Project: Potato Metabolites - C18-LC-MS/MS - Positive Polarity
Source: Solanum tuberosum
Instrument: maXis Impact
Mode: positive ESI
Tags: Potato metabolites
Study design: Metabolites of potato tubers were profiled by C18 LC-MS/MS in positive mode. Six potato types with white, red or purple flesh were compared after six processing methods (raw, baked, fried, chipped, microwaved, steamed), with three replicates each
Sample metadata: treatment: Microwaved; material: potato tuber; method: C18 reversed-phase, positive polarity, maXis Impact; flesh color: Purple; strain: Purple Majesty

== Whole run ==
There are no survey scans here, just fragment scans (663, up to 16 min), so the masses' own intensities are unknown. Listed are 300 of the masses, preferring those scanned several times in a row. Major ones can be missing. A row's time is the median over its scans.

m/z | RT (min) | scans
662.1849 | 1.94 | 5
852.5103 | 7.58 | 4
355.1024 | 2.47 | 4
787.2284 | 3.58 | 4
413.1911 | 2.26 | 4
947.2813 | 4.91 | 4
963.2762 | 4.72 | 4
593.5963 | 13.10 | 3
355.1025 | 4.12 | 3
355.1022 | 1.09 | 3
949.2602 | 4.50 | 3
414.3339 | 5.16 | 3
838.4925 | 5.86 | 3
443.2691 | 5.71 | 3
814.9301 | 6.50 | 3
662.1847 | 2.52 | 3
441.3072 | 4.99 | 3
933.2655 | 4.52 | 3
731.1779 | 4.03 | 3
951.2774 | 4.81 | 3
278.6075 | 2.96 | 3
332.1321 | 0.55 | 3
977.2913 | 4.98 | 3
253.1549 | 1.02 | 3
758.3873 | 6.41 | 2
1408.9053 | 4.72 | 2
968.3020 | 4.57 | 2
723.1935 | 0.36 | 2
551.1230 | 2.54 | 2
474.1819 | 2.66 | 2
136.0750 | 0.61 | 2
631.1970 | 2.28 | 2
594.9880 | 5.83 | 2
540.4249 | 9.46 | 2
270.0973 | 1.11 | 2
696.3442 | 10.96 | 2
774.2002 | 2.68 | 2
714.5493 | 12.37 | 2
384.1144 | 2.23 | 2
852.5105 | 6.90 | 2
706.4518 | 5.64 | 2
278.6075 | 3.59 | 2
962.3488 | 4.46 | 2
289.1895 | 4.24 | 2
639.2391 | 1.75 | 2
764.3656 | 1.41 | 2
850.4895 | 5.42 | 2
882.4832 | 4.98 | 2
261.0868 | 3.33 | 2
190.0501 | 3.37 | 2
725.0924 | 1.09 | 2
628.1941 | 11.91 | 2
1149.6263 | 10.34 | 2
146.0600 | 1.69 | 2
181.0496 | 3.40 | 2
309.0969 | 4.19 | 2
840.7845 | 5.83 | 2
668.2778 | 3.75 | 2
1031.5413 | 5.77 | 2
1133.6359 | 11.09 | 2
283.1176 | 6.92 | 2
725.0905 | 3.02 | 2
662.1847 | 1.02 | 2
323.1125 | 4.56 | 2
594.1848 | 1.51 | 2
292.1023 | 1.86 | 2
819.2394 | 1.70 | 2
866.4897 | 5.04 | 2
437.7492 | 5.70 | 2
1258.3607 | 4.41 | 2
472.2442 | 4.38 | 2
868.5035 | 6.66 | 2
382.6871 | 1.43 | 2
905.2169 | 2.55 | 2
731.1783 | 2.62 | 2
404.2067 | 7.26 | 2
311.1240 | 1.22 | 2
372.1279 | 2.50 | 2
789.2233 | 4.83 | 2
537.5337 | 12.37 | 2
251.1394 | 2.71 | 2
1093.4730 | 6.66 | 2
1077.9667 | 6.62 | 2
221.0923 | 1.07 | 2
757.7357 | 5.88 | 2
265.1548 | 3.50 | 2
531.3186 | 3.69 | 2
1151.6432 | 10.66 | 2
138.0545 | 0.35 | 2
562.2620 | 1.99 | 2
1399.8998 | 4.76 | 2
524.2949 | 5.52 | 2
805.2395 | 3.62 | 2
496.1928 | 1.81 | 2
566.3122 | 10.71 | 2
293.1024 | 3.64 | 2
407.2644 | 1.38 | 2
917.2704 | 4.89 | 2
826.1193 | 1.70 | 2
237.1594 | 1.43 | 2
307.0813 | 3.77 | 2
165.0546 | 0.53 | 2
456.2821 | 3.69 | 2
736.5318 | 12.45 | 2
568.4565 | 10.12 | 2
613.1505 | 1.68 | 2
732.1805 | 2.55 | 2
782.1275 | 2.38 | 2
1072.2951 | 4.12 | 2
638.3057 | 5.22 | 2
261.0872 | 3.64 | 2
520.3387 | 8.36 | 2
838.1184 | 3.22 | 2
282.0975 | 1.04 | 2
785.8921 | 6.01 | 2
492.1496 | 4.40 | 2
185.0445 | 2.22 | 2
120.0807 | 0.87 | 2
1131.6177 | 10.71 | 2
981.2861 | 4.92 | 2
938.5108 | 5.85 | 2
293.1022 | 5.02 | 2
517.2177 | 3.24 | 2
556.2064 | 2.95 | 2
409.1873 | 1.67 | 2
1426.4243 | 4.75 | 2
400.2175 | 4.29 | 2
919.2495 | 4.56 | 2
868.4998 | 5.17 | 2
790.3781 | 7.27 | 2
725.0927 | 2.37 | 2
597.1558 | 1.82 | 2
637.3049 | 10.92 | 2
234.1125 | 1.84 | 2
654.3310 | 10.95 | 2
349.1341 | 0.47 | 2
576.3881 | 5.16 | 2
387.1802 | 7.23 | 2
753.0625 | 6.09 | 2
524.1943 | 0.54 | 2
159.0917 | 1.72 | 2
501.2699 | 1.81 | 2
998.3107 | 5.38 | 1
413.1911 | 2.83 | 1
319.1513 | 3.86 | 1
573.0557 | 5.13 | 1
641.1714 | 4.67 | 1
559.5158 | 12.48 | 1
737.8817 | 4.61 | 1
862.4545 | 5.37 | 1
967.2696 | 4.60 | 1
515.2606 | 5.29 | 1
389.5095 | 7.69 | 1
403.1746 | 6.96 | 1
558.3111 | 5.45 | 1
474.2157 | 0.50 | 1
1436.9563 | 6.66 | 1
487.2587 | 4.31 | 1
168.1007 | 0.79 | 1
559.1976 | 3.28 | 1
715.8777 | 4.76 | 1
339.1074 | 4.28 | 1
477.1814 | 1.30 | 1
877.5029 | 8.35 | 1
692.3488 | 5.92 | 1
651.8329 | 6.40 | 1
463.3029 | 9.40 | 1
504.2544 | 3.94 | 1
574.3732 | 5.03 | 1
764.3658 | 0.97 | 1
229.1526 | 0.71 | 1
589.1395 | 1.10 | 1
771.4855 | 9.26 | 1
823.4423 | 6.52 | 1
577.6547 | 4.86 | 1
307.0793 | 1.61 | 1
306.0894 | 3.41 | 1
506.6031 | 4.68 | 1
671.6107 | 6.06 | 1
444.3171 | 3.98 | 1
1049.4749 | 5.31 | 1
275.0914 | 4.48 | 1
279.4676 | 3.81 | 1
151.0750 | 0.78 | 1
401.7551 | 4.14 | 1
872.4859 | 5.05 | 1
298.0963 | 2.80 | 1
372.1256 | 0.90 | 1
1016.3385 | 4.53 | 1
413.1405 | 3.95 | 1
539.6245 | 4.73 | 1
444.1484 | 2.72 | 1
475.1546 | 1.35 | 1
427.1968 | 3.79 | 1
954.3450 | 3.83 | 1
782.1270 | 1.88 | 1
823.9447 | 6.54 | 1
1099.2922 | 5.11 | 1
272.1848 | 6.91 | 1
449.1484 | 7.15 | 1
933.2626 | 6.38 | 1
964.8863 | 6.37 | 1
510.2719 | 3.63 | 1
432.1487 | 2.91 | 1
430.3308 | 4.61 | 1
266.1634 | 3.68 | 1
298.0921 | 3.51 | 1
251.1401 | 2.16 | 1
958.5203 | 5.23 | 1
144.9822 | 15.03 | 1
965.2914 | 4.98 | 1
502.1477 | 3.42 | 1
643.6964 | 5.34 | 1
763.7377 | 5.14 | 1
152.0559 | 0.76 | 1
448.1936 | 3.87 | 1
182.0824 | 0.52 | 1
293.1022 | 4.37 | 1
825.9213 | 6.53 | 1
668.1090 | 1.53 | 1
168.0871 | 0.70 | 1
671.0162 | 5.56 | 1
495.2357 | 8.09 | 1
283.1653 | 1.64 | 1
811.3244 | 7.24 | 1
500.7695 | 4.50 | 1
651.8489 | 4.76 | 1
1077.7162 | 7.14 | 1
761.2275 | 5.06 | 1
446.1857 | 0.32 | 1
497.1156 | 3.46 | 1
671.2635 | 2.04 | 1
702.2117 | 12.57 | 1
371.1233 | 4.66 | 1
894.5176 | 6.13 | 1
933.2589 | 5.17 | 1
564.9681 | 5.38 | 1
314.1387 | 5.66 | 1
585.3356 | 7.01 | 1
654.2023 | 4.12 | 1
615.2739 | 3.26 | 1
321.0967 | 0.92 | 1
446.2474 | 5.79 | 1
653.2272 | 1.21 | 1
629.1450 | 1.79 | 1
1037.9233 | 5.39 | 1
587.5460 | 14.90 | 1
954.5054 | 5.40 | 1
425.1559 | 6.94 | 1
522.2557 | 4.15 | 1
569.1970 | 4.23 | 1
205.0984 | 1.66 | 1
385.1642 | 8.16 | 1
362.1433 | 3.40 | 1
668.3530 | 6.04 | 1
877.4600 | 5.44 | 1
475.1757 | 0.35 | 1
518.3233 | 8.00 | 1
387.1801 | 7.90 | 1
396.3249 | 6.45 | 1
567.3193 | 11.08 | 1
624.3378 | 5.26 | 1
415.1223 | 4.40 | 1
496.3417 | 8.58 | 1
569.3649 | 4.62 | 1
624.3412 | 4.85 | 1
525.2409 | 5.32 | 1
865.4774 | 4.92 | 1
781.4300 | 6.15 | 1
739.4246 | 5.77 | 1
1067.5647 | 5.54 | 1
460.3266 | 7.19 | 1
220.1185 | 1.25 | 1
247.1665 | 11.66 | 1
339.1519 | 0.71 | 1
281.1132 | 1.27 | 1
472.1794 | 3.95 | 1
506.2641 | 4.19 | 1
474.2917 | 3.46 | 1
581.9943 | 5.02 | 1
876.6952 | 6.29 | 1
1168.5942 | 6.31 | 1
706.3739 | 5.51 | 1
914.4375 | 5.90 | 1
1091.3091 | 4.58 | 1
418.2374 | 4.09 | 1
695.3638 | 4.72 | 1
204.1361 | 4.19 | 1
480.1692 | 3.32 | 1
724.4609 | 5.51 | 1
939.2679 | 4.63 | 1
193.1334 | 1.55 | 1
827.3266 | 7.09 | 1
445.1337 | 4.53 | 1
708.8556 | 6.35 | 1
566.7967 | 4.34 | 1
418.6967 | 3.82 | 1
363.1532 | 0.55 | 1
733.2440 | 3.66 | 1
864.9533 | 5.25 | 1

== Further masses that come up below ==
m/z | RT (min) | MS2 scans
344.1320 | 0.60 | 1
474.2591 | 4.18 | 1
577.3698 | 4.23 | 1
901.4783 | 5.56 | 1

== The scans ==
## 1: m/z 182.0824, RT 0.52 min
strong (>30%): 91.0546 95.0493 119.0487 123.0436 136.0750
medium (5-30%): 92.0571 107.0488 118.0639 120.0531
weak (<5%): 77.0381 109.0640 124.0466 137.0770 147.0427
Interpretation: Putatively Tyrosine (C9H11NO3, [M+H]+): NC(Cc1ccc(O)cc1)C(=O)O. Class: Organic acids and derivatives > Carboxylic acids and derivatives.
Fragment ions:
  147.0427: C9H7O2+ loss of H2O + NH3
  136.0750: C8H10NO+ tyrosine immonium
  123.0436: C7H7O2+ loss of C2H5NO
  119.0487: C8H7O+ loss of CH5NO2
  109.0640: C7H9O+ (piece *Cc1ccc(O)cc1)
  107.0488: C7H7O+ hydroxybenzyl
  95.0493: C6H7O+ (piece *c1ccc(O)cc1)
  91.0546: C7H7+ benzyl/tropylium
  77.0381: C6H5+ phenyl

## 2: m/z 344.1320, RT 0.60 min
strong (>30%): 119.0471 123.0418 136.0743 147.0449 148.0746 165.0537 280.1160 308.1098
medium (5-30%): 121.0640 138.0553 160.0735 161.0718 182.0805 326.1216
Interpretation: [M+H]+ of C15H21NO8; probably N-Fructosyl tyrosine, O=C(O)C(Cc1ccc(O)cc1)NCC1(O)OC(CO)C(O)C1O or a near isomer. Estimated probability 0.79. Likely class: Carboxylic acids and derivatives.
Candidates for C15H21NO8 [M+H]+, with the chance of each:
  N-(1-deoxy-fructopyranos-1-yl)-tyrosine betaine, O=C(O)C(Cc1ccc(O)cc1)NCC1(O)OCC(O)C(O)C1O (16%)
  N-Fructosyl tyrosine, O=C(O)C(Cc1ccc(O)cc1)NCC1(O)OC(CO)C(O)C1O (16%)
  O=C(O)C(Cc1ccc(O)cc1)NCC(=O)C(O)C(O)C(O)CO (4%)
  something else (64%)
Fragment ions:
  326.1216: C15H20NO7+ loss of H2O
  280.1160: C14H18NO5+ loss of CH2O2 + H2O
  182.0805: C9H12NO3+ loss of C6H10O5
  165.0537: C9H9O3+ loss of C6H13NO5
  148.0746: C9H10NO+ loss of C6H12O7
  147.0449: C9H7O2+ loss of C6H15NO6
  138.0553: C7H8NO2+
  136.0743: C8H10NO+
  121.0640: C8H9O+

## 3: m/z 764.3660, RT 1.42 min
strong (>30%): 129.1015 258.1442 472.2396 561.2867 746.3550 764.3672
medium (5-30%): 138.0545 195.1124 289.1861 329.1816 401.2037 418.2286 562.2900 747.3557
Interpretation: Tentatively CC(=O)NC1C(O)OC(CO)C(O)C1OC(C)C(=O)NC(C)C(=O)NC(CCC(=O)NC(CCCCN)C(=O)NC(C)C(=O)NC(C)C(=O)O)C(=O)O or a related isomer (C31H53N7O15, [M+H]+). Estimated probability 0.53.
Candidates for C31H53N7O15 [M+H]+, with the chance of each:
  CC(=O)NC1C(O)OC(CO)C(O)C1OC(C)C(=O)NC(C)C(=O)NC(CCC(=O)NC(CCCCN)C(=O)NC(C)C(=O)NC(C)C(=O)O)C(=O)O (43%)
  something else (57%)
Fragment ions:
  764.3672: C31H54N7O15+ (precursor)
  746.3550: C31H52N7O14+ loss of H2O
  561.2867: C23H41N6O10+
  289.1861: C12H25N4O4+
  195.1124: C10H15N2O2+
  138.0545: C7H8NO2+
  129.1015: C6H13N2O+

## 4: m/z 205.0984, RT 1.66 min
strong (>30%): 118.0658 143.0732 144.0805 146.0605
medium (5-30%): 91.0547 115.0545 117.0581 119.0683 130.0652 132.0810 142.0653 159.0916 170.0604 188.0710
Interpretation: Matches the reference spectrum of Tryptophan. Formula C11H12N2O2, ion [M+H]+, structure NC(Cc1c[nH]c2ccccc12)C(=O)O.
Fragment ions:
  188.0710: C11H10NO2+ loss of NH3
  170.0604: C11H8NO+ loss of H2O + NH3
  159.0916: C10H11N2+ tryptophan immonium
  146.0605: C9H8NO+ loss of C2H5NO
  144.0805: C10H10N+ loss of CH3NO2
  142.0653: C10H8N+ loss of CH5NO2
  132.0810: C9H10N+ (piece *Cc1c[nH]c2ccccc12)
  130.0652: C9H8N+ indolylmethyl (quinolinium)
  118.0658: C8H8N+ (piece *c1c[nH]c2ccccc12)
  115.0545: C9H7+ loss of C2H6N2O2
  91.0547: C7H7+ loss of C4H6N2O2

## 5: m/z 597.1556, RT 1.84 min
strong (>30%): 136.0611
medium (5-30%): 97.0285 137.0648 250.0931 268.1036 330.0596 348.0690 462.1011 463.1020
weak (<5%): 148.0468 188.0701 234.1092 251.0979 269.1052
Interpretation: Tentatively Nc1ncnc2c1ncn2C1OC(COP(=O)(O)OC2C(CO)OC(n3cnc4c(N)ncnc43)C2O)C(O)C1O or a related isomer (C20H25N10O10P, [M+H]+). Estimated probability 0.53.
Candidates for C20H25N10O10P [M+H]+, with the chance of each:
  Nc1ncnc2c1ncn2C1OC(COP(=O)(O)OC2C(CO)OC(n3cnc4c(N)ncnc43)C2O)C(O)C1O (28%)
  Nc1ncnc2c1ncn2C1OC(COP(=O)(O)OC2C(O)C(CO)OC2n2cnc3c(N)ncnc32)C(O)C1O (18%)
  Nc1ncnc2c1ncn2C1OC(COP(=O)(O)OCC2OC(n3cnc4c(N)ncnc43)C(O)C2O)C(O)C1O (3%)
  Nc1ncnc2c1ncn2C1OC(CO)C(OP(=O)(O)OC2C(CO)OC(n3cnc4c(N)ncnc43)C2O)C1O (3%)
  something else (48%)
Fragment ions:
  97.0285: C5H5O2+

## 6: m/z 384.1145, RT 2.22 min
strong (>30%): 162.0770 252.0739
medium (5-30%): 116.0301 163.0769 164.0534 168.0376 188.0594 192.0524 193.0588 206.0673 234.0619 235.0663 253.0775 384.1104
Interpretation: Tentative: S-N6-succinyladenosine (C14H17N5O8, [M+H]+), O=C(O)CC(Nc1ncnc2c1ncn2C1OC(CO)C(O)C1O)C(=O)O, or a close isomer.
Fragment ions:
  384.1104: C14H18N5O8+ (precursor)
  192.0524: C7H6N5O2+ loss of C7H12O6

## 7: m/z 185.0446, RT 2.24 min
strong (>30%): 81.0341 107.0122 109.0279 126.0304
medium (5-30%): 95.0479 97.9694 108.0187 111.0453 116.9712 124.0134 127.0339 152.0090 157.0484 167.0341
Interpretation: Tentatively 4-O-methylgallic acid, COc1c(O)cc(C(=O)O)cc1O or a related isomer (C8H8O5, [M+H]+). Estimated probability 0.55. Likely class: Benzene and substituted derivatives.
Fragment ions:
  167.0341: C8H7O4+ loss of H2O
  157.0484: C7H9O4+ loss of CO
  109.0279: C6H5O2+ loss of C2H4O3
  95.0479: C6H7O+ loss of C2H2O4
  81.0341: C5H5O+ loss of C3H4O4

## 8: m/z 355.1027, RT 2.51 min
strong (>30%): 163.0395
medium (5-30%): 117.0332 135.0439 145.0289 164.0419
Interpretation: Chlorogenic Acid, C16H18O9, [M+H]+, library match (level 2). SMILES O=C(C=Cc1ccc(O)c(O)c1)OC1CC(O)(C(=O)O)CC(O)C1O Could also be Cryptochlorogenic acid (O=C(C=Cc1ccc(O)c(O)c1)OC1C(O)CC(O)(C(=O)O)CC1O).
Fragment ions:
  163.0395: C9H7O3+ loss of C7H12O6
  145.0289: C9H5O2+
  135.0439: C8H7O2+
  117.0332: C8H5O+

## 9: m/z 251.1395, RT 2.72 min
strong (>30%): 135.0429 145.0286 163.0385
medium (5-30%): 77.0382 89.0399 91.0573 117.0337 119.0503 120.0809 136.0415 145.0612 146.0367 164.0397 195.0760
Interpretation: Likely Caffeoyl putrescin, NCCCCNC(=O)C=Cc1ccc(O)c(O)c1 (C13H18N2O3, [M+H]+). Estimated probability 0.83. Likely class: Cinnamic acids and derivatives.
Candidates for C13H18N2O3 [M+H]+, with the chance of each:
  Caffeoyl putrescin, NCCCCNC(=O)C=Cc1ccc(O)c(O)c1 (83%)
  something else (17%)
Fragment ions:
  195.0760: C9H11N2O3+ loss of C4H8
  163.0385: C9H7O3+ caffeoyl acylium
  145.0612: C5H9N2O3+ loss of C8H10
  135.0429: C8H7O2+ (piece *C=Cc1ccc(O)c(O)c1)
  120.0809: C8H10N+ loss of C5H9NO3
  119.0503: C8H7O+ loss of C5H12N2O2
  117.0337: C8H5O+ loss of C5H14N2O2
  77.0382: C6H5+ phenyl

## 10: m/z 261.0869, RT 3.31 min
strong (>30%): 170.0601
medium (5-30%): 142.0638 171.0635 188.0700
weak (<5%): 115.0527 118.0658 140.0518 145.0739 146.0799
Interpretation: [M+H]+ of C13H12N2O4; best candidate, uncertain: O=C(O)C1Cc2c([nH]c3ccccc23)C(C(=O)O)N1. Estimated probability 0.59.
Candidates for C13H12N2O4 [M+H]+, with the chance of each:
  O=C(O)C1Cc2c([nH]c3ccccc23)C(C(=O)O)N1 (59%)
  something else (41%)
Fragment ions:
  188.0700: C11H10NO2+ loss of C2H3NO2
  170.0601: C11H8NO+ loss of C2H5NO3
  142.0638: C10H8N+ loss of C3H5NO4
  118.0658: C8H8N+ loss of C5H5NO4

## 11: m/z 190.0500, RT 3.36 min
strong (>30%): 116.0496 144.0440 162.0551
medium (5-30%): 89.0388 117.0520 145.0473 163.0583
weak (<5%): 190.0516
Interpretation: Tentative: Kynurenic acid (C10H7NO3, [M+H]+), O=C(O)c1cc(O)c2ccccc2n1, or a close isomer. The isomer 1-oxo-1,2-dihydroisoquinoline-3-carboxylic acid (O=C(O)c1cc2ccccc2c(=O)[nH]1) fits about as well.
Fragment ions:
  190.0516: C10H8NO3+ (precursor)
  162.0551: C9H8NO2+ loss of CO
  144.0440: C9H6NO+ loss of CH2O2
  116.0496: C8H6N+ loss of C2H2O3
  89.0388: C7H5+ loss of C3H3NO3

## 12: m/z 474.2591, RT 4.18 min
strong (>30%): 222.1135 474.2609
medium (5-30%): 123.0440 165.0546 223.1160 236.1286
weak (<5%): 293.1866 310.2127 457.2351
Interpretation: Likely Di-dihydrocaffeoyl spermidine, O=C(CCc1ccc(O)c(O)c1)NCCCCNCCCNC(=O)CCc1ccc(O)c(O)c1 (C25H35N3O6, [M+H]+). Estimated probability 0.81.
Candidates for C25H35N3O6 [M+H]+, with the chance of each:
  Di-dihydrocaffeoyl spermidine, O=C(CCc1ccc(O)c(O)c1)NCCCCNCCCNC(=O)CCc1ccc(O)c(O)c1 (81%)
  NCCCCN(CCCNC(=O)CCc1ccc(O)c(O)c1)C(=O)CCc1ccc(O)c(O)c1 (6%)
  NCCCNCCCCN(C(=O)CCc1ccc(O)c(O)c1)C(=O)CCc1ccc(O)c(O)c1 (3%)
  NCCCN(CCCCNC(=O)CCc1ccc(O)c(O)c1)C(=O)CCc1ccc(O)c(O)c1 (3%)
  something else (7%)
Fragment ions:
  474.2609: C25H36N3O6+ (precursor)
  236.1286: C13H18NO3+ (piece *CCCCNC(=O)CCc1ccc(O)c(O)c1)
  222.1135: C12H16NO3+ (piece *CCCNC(=O)CCc1ccc(O)c(O)c1)
  165.0546: C9H9O3+ (piece *C(=O)CCc1ccc(O)c(O)c1)
  123.0440: C7H7O2+ (piece *Cc1ccc(O)c(O)c1)

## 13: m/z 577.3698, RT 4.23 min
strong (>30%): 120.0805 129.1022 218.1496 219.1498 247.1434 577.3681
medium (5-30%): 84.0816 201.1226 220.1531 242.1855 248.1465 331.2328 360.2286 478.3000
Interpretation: Tentatively CC(C)CC(NC(=O)C(N)CCCCN)C(=O)NC(C(=O)NC(Cc1ccccc1)C(=O)NC(C)C(=O)O)C(C)C or a related isomer (C29H48N6O6, [M+H]+). Estimated probability 0.52.
Fragment ions:
  577.3681: C29H49N6O6+ (precursor)
  478.3000: C24H40N5O5+ loss of C5H9NO
  360.2286: C20H30N3O3+
  331.2328: C15H31N4O4+
  247.1434: C14H19N2O2+
  242.1855: C12H24N3O2+
  219.1498: C13H19N2O+
  218.1496: C9H20N3O3+
  201.1226: C9H17N2O3+
  129.1022: C6H13N2O+
  120.0805: C8H10N+
  84.0816: C5H10N+

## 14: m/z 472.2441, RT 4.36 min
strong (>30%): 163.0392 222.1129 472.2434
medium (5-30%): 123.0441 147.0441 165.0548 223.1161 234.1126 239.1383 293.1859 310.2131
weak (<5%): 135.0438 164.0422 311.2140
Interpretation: [M+H]+ of C25H33N3O6; best candidate, uncertain: O=C(C=Cc1ccc(O)c(O)c1)NCCCCNCCCNC(=O)CCc1ccc(O)c(O)c1. Estimated probability 0.61. Likely class: Phenols.
Candidates for C25H33N3O6 [M+H]+, with the chance of each:
  O=C(C=Cc1ccc(O)c(O)c1)NCCCCNCCCNC(=O)CCc1ccc(O)c(O)c1 (61%)
  something else (39%)
Fragment ions:
  472.2434: C25H34N3O6+ (precursor)
  310.2131: C16H28N3O3+ loss of C9H6O3
  293.1859: C16H25N2O3+ loss of C9H9NO3
  239.1383: C12H19N2O3+
  234.1126: C13H16NO3+
  222.1129: C12H16NO3+
  165.0548: C9H9O3+
  163.0392: C9H7O3+
  147.0441: C9H7O2+
  123.0441: C7H7O2+

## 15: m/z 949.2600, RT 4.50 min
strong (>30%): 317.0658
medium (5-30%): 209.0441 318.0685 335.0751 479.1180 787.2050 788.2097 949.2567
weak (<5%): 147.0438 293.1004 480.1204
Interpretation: Tentatively COc1cc(-c2[o+]c3cc(O)cc(OC4OC(CO)C(O)C(O)C4O)c3cc2OC2OC(COC3OC(C)C(OC(=O)C=Cc4ccc(O)c(O)c4)C(O)C3O)C(O)C(O)C2O)cc(O)c1O or a related isomer (C43H49O24, [M]+). Estimated probability 0.53. Likely class: Flavonoids.
Candidates for C43H49O24 [M]+, with the chance of each:
  COc1cc(-c2[o+]c3cc(O)cc(OC4OC(CO)C(O)C(O)C4O)c3cc2OC2OC(COC3OC(C)C(OC(=O)C=Cc4ccc(O)c(O)c4)C(O)C3O)C(O)C(O)C2O)cc(O)c1O (38%)
  COc1cc(-c2[o+]c3cc(O)cc(OC4OC(CO)C(O)C(O)C4O)c3cc2OC2OC(COC3OC(C)C(O)C(O)C3O)C(O)C(OC(=O)C=Cc3ccc(O)c(O)c3)C2O)cc(O)c1O (6%)
  something else (56%)
Fragment ions:
  949.2567: C43H49O24+ (precursor)
  787.2050: C37H39O19+ loss of C6H10O5
  479.1180: C22H23O12+
  335.0751: C16H15O8+
  317.0658: C16H13O7+
  293.1004: C15H17O6+
  209.0441: C10H9O5+

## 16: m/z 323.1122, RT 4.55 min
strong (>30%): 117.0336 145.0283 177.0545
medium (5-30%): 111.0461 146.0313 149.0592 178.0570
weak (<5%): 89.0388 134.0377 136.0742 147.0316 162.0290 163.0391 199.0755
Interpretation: Tentatively COc1cc(C=CC(=O)OC2C(C)OC(O)C(O)C2O)ccc1O or a related isomer (C16H20O8, [M+H-H2O]+). Estimated probability 0.52. Likely class: Cinnamic acids and derivatives.
Candidates for C16H20O8 [M+H-H2O]+, with the chance of each:
  COc1cc(C=CC(=O)OC2C(C)OC(O)C(O)C2O)ccc1O (40%)
  COc1cc(C=CC(=O)OC2C(O)C(C)OC(O)C2O)ccc1O (6%)
  COc1cc(C=CC(=O)OC2C(O)OC(C)C(O)C2O)ccc1O (6%)
  something else (48%)
Fragment ions:
  199.0755: C13H11O2+ loss of C3H8O5
  177.0545: C10H9O3+ loss of C6H10O4
  163.0391: C9H7O3+ loss of C7H12O4
  149.0592: C9H9O2+ loss of C7H10O5
  145.0283: C9H5O2+ loss of C7H14O5
  117.0336: C8H5O+
  89.0388: C7H5+

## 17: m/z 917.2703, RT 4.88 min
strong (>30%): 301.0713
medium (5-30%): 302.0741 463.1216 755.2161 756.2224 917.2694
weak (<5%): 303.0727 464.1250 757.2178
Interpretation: C43H49O22, [M]+, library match (level 2). SMILES O=C(C=Cc1ccc(O)cc1)OC1C(C)OC(OCC2OC(Oc3cc4c(OC5OC(CO)C(O)C(O)C5O)cccc4[o+]c3-c3cc(O)c(O)c(OC)c3)C(O)C(O)C2O)C(O)C1O Regioisomers cannot be ruled out by MS2.
Fragment ions:
  917.2694: C43H49O22+ (precursor)
  755.2161: C37H39O17+ loss of C6H10O5
  463.1216: C22H23O11+
  303.0727: C12H15O9+
  301.0713: C16H13O6+

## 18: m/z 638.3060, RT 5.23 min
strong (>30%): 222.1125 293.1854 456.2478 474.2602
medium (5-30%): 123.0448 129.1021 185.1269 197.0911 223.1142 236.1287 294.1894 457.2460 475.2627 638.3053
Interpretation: [M+H]+ of C34H43N3O9; best candidate, uncertain: O=C(CCc1ccc(O)c(O)c1)NCCCCN(CCCNC(=O)CCc1ccc(O)c(O)c1)C(=O)CCc1ccc(O)c(O)c1. Estimated probability 0.57. Likely class: Phenols.
Candidates for C34H43N3O9 [M+H]+, with the chance of each:
  O=C(CCc1ccc(O)c(O)c1)NCCCCN(CCCNC(=O)CCc1ccc(O)c(O)c1)C(=O)CCc1ccc(O)c(O)c1 (57%)
  something else (43%)
Fragment ions:
  638.3053: C34H44N3O9+ (precursor)
  456.2478: C25H34N3O5+ loss of C9H10O4
  293.1854: C16H25N2O3+
  236.1287: C13H18NO3+
  222.1125: C12H16NO3+
  197.0911: C9H13N2O3+
  185.1269: C9H17N2O2+
  129.1021: C6H13N2O+
  123.0448: C7H7O2+

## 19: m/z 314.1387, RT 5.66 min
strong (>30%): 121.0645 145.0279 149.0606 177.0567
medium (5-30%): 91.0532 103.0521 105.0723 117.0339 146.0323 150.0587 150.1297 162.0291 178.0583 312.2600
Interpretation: Likely feruloyltyramine, COc1cc(C=CC(=O)NCCc2ccc(O)cc2)ccc1O (C18H19NO4, [M+H]+). Estimated probability 0.85. Likely class: Phenols. A better scan would help confirm this.
Candidates for C18H19NO4 [M+H]+, with the chance of each:
  feruloyltyramine, COc1cc(C=CC(=O)NCCc2ccc(O)cc2)ccc1O (85%)
  something else (15%)
Fragment ions:
  149.0606: C9H9O2+ (piece *C=Cc1ccc(O)c(OC)c1)
  145.0279: C9H5O2+ loss of C9H15NO2
  121.0645: C8H9O+ (piece *CCc1ccc(O)cc1)
  117.0339: C8H5O+ loss of C10H15NO3
  91.0532: C7H7+ benzyl/tropylium

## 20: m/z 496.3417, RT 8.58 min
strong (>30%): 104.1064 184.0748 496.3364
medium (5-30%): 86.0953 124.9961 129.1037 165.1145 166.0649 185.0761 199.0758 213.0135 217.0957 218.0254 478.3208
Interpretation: [M+H]+ of LPC 16:0, C24H50NO7P (rule-based lipid annotation).
Fragment ions:
  496.3364: C24H51NO7P+ (precursor)
  199.0758: C13H11O2+
  184.0748: C12H10NO+
  166.0649: C12H8N+
  104.1064: C5H14NO+
  86.0953: C5H12N+

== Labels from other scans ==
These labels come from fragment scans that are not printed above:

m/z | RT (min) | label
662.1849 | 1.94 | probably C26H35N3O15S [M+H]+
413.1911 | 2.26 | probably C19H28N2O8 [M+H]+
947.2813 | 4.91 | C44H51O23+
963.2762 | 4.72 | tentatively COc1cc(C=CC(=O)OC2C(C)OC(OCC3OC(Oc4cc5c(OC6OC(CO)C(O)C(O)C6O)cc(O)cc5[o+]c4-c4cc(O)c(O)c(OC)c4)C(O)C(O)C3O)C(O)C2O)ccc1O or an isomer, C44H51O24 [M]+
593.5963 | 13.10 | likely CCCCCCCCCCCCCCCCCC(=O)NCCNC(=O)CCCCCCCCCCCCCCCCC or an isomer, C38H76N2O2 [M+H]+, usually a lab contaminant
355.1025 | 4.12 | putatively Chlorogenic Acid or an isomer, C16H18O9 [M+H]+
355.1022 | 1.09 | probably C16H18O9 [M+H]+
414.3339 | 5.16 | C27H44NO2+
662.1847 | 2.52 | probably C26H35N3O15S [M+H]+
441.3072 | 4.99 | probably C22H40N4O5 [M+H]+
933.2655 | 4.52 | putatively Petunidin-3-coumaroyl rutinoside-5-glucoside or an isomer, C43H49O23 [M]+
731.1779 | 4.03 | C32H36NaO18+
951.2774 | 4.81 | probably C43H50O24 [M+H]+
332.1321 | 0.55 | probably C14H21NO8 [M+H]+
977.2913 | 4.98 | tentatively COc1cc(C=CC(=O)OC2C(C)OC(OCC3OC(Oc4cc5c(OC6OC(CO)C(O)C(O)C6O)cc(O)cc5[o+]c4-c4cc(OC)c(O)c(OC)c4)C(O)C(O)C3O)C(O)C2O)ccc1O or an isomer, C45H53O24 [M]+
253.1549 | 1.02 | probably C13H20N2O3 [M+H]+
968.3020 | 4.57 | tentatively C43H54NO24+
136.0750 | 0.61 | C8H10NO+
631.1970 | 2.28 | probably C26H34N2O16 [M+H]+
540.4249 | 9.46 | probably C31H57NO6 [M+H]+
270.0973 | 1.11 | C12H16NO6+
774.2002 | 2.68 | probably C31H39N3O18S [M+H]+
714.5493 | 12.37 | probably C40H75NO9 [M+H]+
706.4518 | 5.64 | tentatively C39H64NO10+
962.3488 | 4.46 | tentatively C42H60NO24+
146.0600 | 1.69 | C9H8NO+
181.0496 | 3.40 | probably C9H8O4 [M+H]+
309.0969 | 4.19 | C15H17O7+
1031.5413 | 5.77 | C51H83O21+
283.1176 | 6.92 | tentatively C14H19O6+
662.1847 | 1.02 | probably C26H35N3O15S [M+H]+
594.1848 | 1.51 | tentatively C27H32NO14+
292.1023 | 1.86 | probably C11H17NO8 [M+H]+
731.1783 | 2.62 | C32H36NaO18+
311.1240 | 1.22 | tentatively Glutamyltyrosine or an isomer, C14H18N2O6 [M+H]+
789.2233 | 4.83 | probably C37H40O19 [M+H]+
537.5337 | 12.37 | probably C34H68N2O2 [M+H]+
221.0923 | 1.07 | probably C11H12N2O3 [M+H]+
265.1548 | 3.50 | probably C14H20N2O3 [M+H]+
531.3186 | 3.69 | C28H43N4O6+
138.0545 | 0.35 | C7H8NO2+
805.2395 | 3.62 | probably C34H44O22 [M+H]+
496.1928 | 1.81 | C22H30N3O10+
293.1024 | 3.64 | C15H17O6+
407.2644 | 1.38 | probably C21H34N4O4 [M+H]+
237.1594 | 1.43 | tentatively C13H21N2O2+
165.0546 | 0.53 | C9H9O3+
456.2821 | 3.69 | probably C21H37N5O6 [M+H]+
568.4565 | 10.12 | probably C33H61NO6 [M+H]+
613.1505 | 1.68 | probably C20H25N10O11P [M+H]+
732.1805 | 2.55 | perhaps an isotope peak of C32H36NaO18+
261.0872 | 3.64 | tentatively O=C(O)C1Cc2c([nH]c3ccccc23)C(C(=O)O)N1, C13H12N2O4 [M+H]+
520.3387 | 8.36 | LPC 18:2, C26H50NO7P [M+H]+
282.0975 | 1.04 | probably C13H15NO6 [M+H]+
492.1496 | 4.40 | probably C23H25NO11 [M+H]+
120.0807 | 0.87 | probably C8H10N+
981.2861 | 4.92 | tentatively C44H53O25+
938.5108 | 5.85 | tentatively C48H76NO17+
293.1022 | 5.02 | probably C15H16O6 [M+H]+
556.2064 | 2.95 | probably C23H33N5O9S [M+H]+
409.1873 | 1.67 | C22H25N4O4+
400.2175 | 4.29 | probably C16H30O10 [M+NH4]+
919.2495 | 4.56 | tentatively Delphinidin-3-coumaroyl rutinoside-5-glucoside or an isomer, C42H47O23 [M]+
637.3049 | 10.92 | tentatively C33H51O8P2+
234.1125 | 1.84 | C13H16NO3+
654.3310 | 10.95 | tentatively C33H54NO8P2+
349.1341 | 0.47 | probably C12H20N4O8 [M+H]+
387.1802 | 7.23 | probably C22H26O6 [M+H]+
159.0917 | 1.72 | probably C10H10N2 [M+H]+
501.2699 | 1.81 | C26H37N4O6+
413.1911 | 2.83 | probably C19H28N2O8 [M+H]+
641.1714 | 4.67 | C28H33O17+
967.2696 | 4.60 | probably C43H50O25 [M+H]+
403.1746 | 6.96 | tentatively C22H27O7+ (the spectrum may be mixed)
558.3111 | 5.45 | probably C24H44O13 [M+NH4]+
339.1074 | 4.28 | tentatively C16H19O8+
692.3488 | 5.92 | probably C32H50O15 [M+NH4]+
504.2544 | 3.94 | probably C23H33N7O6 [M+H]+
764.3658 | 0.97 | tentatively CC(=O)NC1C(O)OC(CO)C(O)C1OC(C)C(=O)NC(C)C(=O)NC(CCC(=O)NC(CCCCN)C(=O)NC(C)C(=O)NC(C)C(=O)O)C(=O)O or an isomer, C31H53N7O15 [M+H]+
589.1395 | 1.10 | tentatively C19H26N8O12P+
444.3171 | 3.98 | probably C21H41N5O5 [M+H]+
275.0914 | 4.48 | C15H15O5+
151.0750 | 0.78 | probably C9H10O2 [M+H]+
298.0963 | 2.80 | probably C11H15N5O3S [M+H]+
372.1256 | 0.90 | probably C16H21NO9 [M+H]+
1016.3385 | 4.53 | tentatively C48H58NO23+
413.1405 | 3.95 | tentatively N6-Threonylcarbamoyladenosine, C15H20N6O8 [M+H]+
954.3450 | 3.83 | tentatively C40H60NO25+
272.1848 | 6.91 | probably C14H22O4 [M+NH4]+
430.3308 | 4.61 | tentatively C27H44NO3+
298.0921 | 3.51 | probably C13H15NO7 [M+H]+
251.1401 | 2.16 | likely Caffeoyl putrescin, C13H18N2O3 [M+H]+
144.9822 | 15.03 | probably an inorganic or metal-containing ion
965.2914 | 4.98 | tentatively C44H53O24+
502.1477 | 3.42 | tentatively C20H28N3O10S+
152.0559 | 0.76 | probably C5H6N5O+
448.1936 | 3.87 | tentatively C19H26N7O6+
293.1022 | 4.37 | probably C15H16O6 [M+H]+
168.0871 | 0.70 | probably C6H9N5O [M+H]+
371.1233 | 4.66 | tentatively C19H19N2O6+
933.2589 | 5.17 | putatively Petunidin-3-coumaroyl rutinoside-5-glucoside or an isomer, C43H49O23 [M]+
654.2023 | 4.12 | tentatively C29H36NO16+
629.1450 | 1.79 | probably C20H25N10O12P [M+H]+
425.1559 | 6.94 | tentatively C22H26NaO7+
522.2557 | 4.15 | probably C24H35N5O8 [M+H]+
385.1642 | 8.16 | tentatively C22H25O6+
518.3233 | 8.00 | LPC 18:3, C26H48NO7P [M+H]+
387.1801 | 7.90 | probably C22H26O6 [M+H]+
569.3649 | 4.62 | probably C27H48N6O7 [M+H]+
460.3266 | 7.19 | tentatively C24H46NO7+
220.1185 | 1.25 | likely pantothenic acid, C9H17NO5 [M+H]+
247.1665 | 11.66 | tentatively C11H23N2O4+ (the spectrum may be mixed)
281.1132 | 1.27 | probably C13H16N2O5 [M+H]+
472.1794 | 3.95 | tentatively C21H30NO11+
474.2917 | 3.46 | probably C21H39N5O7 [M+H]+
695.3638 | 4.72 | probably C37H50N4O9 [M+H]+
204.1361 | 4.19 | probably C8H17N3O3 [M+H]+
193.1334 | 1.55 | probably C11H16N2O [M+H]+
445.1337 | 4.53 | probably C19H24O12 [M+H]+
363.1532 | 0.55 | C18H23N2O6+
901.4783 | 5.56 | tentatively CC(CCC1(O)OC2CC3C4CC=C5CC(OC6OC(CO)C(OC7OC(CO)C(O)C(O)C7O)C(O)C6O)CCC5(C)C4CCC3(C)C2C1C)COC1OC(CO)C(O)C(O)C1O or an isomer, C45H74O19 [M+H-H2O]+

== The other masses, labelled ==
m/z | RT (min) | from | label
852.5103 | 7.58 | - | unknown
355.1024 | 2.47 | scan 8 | putatively Chlorogenic Acid or an isomer, C16H18O9 [M+H]+
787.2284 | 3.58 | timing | probably [M+H-H2O]+ of the molecule that gives 805.2395 (C34H44O22)
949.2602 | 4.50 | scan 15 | tentatively COc1cc(-c2[o+]c3cc(O)cc(OC4OC(CO)C(O)C(O)C4O)c3cc2OC2OC(COC3OC(C)C(OC(=O)C=Cc4ccc(O)c(O)c4)C(O)C3O)C(O)C(O)C2O)cc(O)c1O or an isomer, C43H49O24 [M]+
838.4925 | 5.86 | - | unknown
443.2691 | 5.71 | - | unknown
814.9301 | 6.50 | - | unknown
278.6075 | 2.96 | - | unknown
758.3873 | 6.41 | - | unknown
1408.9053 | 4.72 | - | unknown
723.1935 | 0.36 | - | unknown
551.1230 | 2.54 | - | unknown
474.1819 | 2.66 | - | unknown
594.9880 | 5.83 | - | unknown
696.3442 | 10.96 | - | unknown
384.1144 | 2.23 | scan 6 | tentatively S-N6-succinyladenosine or an isomer, C14H17N5O8 [M+H]+
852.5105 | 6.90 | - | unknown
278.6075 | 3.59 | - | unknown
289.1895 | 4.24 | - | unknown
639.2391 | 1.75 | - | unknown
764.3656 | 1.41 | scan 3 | tentatively CC(=O)NC1C(O)OC(CO)C(O)C1OC(C)C(=O)NC(C)C(=O)NC(CCC(=O)NC(CCCCN)C(=O)NC(C)C(=O)NC(C)C(=O)O)C(=O)O or an isomer, C31H53N7O15 [M+H]+
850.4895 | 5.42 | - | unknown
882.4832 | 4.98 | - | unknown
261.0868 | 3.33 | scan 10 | tentatively O=C(O)C1Cc2c([nH]c3ccccc23)C(C(=O)O)N1, C13H12N2O4 [M+H]+
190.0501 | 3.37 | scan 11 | tentatively Kynurenic acid or an isomer, C10H7NO3 [M+H]+
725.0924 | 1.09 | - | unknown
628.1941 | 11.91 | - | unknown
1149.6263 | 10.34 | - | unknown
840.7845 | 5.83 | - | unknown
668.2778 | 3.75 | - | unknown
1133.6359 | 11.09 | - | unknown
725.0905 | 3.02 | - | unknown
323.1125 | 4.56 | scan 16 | tentatively COc1cc(C=CC(=O)OC2C(C)OC(O)C(O)C2O)ccc1O or an isomer, C16H20O8 [M+H-H2O]+
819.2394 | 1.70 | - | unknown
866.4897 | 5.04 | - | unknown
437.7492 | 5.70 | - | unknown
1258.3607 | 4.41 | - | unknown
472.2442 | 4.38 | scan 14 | tentatively O=C(C=Cc1ccc(O)c(O)c1)NCCCCNCCCNC(=O)CCc1ccc(O)c(O)c1, C25H33N3O6 [M+H]+
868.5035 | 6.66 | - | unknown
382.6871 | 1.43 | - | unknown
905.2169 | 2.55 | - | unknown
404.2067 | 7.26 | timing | probably [M+NH4]+ of the molecule that gives 387.1802 (C22H26O6)
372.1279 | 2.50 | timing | probably [M+NH4]+ of the molecule that gives 355.1024 (putatively Chlorogenic Acid or an isomer)
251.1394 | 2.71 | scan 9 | likely Caffeoyl putrescin, C13H18N2O3 [M+H]+
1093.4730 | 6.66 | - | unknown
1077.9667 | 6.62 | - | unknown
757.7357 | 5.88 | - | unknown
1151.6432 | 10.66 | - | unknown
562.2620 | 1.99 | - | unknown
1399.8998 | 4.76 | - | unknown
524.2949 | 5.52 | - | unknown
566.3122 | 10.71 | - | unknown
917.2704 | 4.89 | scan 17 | putatively COc1cc(-c2[o+]c3cccc(OC4OC(CO)C(O)C(O)C4O)c3cc2OC2OC(COC3OC(C)C(OC(=O)C=Cc4ccc(O)cc4)C(O)C3O)C(O)C(O)C2O)cc(O)c1O or an isomer, C43H49O22 [M]+
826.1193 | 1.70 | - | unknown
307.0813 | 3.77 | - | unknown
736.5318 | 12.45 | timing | probably [M+Na]+ of the molecule that gives 714.5493 (C40H75NO9)
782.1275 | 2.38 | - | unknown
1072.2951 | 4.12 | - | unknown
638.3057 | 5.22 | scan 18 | tentatively O=C(CCc1ccc(O)c(O)c1)NCCCCN(CCCNC(=O)CCc1ccc(O)c(O)c1)C(=O)CCc1ccc(O)c(O)c1, C34H43N3O9 [M+H]+
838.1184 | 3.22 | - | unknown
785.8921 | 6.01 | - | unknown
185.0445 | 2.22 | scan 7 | tentatively 4-O-methylgallic acid or an isomer, C8H8O5 [M+H]+
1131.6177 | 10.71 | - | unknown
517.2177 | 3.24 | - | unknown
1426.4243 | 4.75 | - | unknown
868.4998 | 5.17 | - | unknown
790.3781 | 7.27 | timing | probably [2M+NH4]+ of the molecule that gives 387.1802 (C22H26O6)
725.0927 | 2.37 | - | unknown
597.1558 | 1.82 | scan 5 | tentatively Nc1ncnc2c1ncn2C1OC(COP(=O)(O)OC2C(CO)OC(n3cnc4c(N)ncnc43)C2O)C(O)C1O or an isomer, C20H25N10O10P [M+H]+
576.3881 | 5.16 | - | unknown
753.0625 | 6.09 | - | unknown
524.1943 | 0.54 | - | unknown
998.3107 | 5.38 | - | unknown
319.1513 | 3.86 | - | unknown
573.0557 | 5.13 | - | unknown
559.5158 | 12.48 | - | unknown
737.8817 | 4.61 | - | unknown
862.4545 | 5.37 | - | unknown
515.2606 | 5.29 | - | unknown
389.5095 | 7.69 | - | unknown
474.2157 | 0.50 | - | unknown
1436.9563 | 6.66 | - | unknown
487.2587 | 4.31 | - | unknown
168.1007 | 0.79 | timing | probably [M+NH4]+ of the molecule that gives 151.0750 (C9H10O2)
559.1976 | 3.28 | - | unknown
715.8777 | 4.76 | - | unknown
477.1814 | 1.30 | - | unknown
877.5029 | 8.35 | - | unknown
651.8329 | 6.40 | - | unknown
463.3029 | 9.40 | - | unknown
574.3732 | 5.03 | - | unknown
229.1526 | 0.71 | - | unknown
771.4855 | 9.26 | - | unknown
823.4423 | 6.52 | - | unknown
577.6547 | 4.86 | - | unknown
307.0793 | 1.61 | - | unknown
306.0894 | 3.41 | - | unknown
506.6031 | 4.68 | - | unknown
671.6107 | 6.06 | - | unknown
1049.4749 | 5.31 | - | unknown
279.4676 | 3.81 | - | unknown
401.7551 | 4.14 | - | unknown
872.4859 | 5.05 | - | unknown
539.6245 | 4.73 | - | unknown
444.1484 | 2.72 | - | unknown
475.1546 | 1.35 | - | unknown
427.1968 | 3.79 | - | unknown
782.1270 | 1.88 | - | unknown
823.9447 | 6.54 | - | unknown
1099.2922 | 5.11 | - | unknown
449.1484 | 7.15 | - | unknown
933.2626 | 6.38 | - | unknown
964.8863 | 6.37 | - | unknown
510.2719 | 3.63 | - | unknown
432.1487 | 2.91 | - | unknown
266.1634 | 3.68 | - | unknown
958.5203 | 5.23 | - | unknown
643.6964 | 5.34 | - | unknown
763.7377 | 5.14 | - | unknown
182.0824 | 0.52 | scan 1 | putatively Tyrosine, C9H11NO3 [M+H]+
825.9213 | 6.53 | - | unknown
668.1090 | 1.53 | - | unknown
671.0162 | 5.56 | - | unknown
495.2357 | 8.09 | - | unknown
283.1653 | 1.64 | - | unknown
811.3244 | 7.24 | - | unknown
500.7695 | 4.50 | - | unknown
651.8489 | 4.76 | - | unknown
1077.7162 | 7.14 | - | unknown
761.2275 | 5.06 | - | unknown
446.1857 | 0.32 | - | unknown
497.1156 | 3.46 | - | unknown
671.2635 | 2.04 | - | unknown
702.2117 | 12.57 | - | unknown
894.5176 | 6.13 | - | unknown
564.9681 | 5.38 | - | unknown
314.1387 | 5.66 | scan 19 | likely feruloyltyramine, C18H19NO4 [M+H]+
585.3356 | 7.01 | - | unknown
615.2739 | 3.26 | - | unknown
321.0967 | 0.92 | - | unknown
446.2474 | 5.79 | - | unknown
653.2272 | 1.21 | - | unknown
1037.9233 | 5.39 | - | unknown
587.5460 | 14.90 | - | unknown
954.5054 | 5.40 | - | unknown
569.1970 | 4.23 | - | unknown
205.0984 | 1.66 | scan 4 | putatively Tryptophan, C11H12N2O2 [M+H]+
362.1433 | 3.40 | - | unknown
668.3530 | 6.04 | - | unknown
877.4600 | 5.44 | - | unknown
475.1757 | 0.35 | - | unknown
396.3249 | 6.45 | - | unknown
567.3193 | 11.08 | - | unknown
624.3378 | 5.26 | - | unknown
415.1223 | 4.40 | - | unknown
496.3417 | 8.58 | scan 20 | LPC 16:0, C24H50NO7P [M+H]+
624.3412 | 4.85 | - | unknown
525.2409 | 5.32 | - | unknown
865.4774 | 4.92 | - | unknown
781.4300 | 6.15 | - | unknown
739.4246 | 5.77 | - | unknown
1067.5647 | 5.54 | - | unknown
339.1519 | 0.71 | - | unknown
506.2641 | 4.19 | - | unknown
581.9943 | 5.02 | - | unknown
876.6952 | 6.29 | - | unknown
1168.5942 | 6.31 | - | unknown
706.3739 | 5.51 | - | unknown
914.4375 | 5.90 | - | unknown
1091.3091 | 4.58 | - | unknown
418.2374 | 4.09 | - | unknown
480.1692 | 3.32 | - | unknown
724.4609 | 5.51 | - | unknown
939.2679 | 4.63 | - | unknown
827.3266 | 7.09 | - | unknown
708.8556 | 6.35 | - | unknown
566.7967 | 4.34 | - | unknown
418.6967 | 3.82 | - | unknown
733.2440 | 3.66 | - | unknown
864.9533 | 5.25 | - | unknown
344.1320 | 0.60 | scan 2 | likely N-Fructosyl tyrosine or an isomer, C15H21NO8 [M+H]+
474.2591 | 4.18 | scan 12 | likely Di-dihydrocaffeoyl spermidine, C25H35N3O6 [M+H]+
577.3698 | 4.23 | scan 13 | tentatively CC(C)CC(NC(=O)C(N)CCCCN)C(=O)NC(C(=O)NC(Cc1ccccc1)C(=O)NC(C)C(=O)O)C(C)C or an isomer, C29H48N6O6 [M+H]+

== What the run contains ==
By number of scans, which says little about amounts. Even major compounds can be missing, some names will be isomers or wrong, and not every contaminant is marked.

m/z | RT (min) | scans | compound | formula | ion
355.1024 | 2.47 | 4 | putatively Chlorogenic Acid or an isomer | C16H18O9 | [M+H]+
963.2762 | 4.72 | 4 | tentatively COc1cc(C=CC(=O)OC2C(C)OC(OCC3OC(Oc4cc5c(OC6OC(CO)C(O)C(O)C6O)cc(O)cc5[o+]c4-c4cc(O)c(O)c(OC)c4)C(O)C(O)C3O)C(O)C2O)ccc1O or an isomer | C44H51O24 | [M]+
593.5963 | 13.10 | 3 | likely CCCCCCCCCCCCCCCCCC(=O)NCCNC(=O)CCCCCCCCCCCCCCCCC or an isomer, usually a lab contaminant | C38H76N2O2 | [M+H]+
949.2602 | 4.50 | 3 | tentatively COc1cc(-c2[o+]c3cc(O)cc(OC4OC(CO)C(O)C(O)C4O)c3cc2OC2OC(COC3OC(C)C(OC(=O)C=Cc4ccc(O)c(O)c4)C(O)C3O)C(O)C(O)C2O)cc(O)c1O or an isomer | C43H49O24 | [M]+
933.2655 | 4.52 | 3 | putatively Petunidin-3-coumaroyl rutinoside-5-glucoside or an isomer | C43H49O23 | [M]+
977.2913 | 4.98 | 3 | tentatively COc1cc(C=CC(=O)OC2C(C)OC(OCC3OC(Oc4cc5c(OC6OC(CO)C(O)C(O)C6O)cc(O)cc5[o+]c4-c4cc(OC)c(O)c(OC)c4)C(O)C(O)C3O)C(O)C2O)ccc1O or an isomer | C45H53O24 | [M]+
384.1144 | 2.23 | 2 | tentatively S-N6-succinyladenosine or an isomer | C14H17N5O8 | [M+H]+
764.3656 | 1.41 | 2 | tentatively CC(=O)NC1C(O)OC(CO)C(O)C1OC(C)C(=O)NC(C)C(=O)NC(CCC(=O)NC(CCCCN)C(=O)NC(C)C(=O)NC(C)C(=O)O)C(=O)O or an isomer | C31H53N7O15 | [M+H]+
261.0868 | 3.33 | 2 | tentatively O=C(O)C1Cc2c([nH]c3ccccc23)C(C(=O)O)N1 | C13H12N2O4 | [M+H]+
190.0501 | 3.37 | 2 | tentatively Kynurenic acid or an isomer | C10H7NO3 | [M+H]+
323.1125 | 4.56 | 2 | tentatively COc1cc(C=CC(=O)OC2C(C)OC(O)C(O)C2O)ccc1O or an isomer | C16H20O8 | [M+H-H2O]+
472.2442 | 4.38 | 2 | tentatively O=C(C=Cc1ccc(O)c(O)c1)NCCCCNCCCNC(=O)CCc1ccc(O)c(O)c1 | C25H33N3O6 | [M+H]+
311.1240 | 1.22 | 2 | tentatively Glutamyltyrosine or an isomer | C14H18N2O6 | [M+H]+
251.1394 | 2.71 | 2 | likely Caffeoyl putrescin | C13H18N2O3 | [M+H]+
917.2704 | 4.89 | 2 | putatively COc1cc(-c2[o+]c3cccc(OC4OC(CO)C(O)C(O)C4O)c3cc2OC2OC(COC3OC(C)C(OC(=O)C=Cc4ccc(O)cc4)C(O)C3O)C(O)C(O)C2O)cc(O)c1O or an isomer | C43H49O22 | [M]+
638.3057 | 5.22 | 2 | tentatively O=C(CCc1ccc(O)c(O)c1)NCCCCN(CCCNC(=O)CCc1ccc(O)c(O)c1)C(=O)CCc1ccc(O)c(O)c1 | C34H43N3O9 | [M+H]+
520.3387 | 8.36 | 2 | LPC 18:2 | C26H50NO7P | [M+H]+
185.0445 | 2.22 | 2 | tentatively 4-O-methylgallic acid or an isomer | C8H8O5 | [M+H]+
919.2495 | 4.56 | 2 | tentatively Delphinidin-3-coumaroyl rutinoside-5-glucoside or an isomer | C42H47O23 | [M]+
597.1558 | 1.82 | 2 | tentatively Nc1ncnc2c1ncn2C1OC(COP(=O)(O)OC2C(CO)OC(n3cnc4c(N)ncnc43)C2O)C(O)C1O or an isomer | C20H25N10O10P | [M+H]+
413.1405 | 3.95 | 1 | tentatively N6-Threonylcarbamoyladenosine | C15H20N6O8 | [M+H]+
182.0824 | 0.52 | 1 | putatively Tyrosine | C9H11NO3 | [M+H]+
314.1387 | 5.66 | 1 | likely feruloyltyramine | C18H19NO4 | [M+H]+
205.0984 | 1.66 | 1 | putatively Tryptophan | C11H12N2O2 | [M+H]+
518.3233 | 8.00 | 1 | LPC 18:3 | C26H48NO7P | [M+H]+
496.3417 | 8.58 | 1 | LPC 16:0 | C24H50NO7P | [M+H]+
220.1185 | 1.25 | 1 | likely pantothenic acid | C9H17NO5 | [M+H]+
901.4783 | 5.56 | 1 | tentatively CC(CCC1(O)OC2CC3C4CC=C5CC(OC6OC(CO)C(OC7OC(CO)C(O)C(O)C7O)C(O)C6O)CCC5(C)C4CCC3(C)C2C1C)COC1OC(CO)C(O)C(O)C1O or an isomer | C45H74O19 | [M+H-H2O]+
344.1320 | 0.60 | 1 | likely N-Fructosyl tyrosine or an isomer | C15H21NO8 | [M+H]+
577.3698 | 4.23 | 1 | tentatively CC(C)CC(NC(=O)C(N)CCCCN)C(=O)NC(C(=O)NC(Cc1ccccc1)C(=O)NC(C)C(=O)O)C(C)C or an isomer | C29H48N6O6 | [M+H]+
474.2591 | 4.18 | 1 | likely Di-dihydrocaffeoyl spermidine | C25H35N3O6 | [M+H]+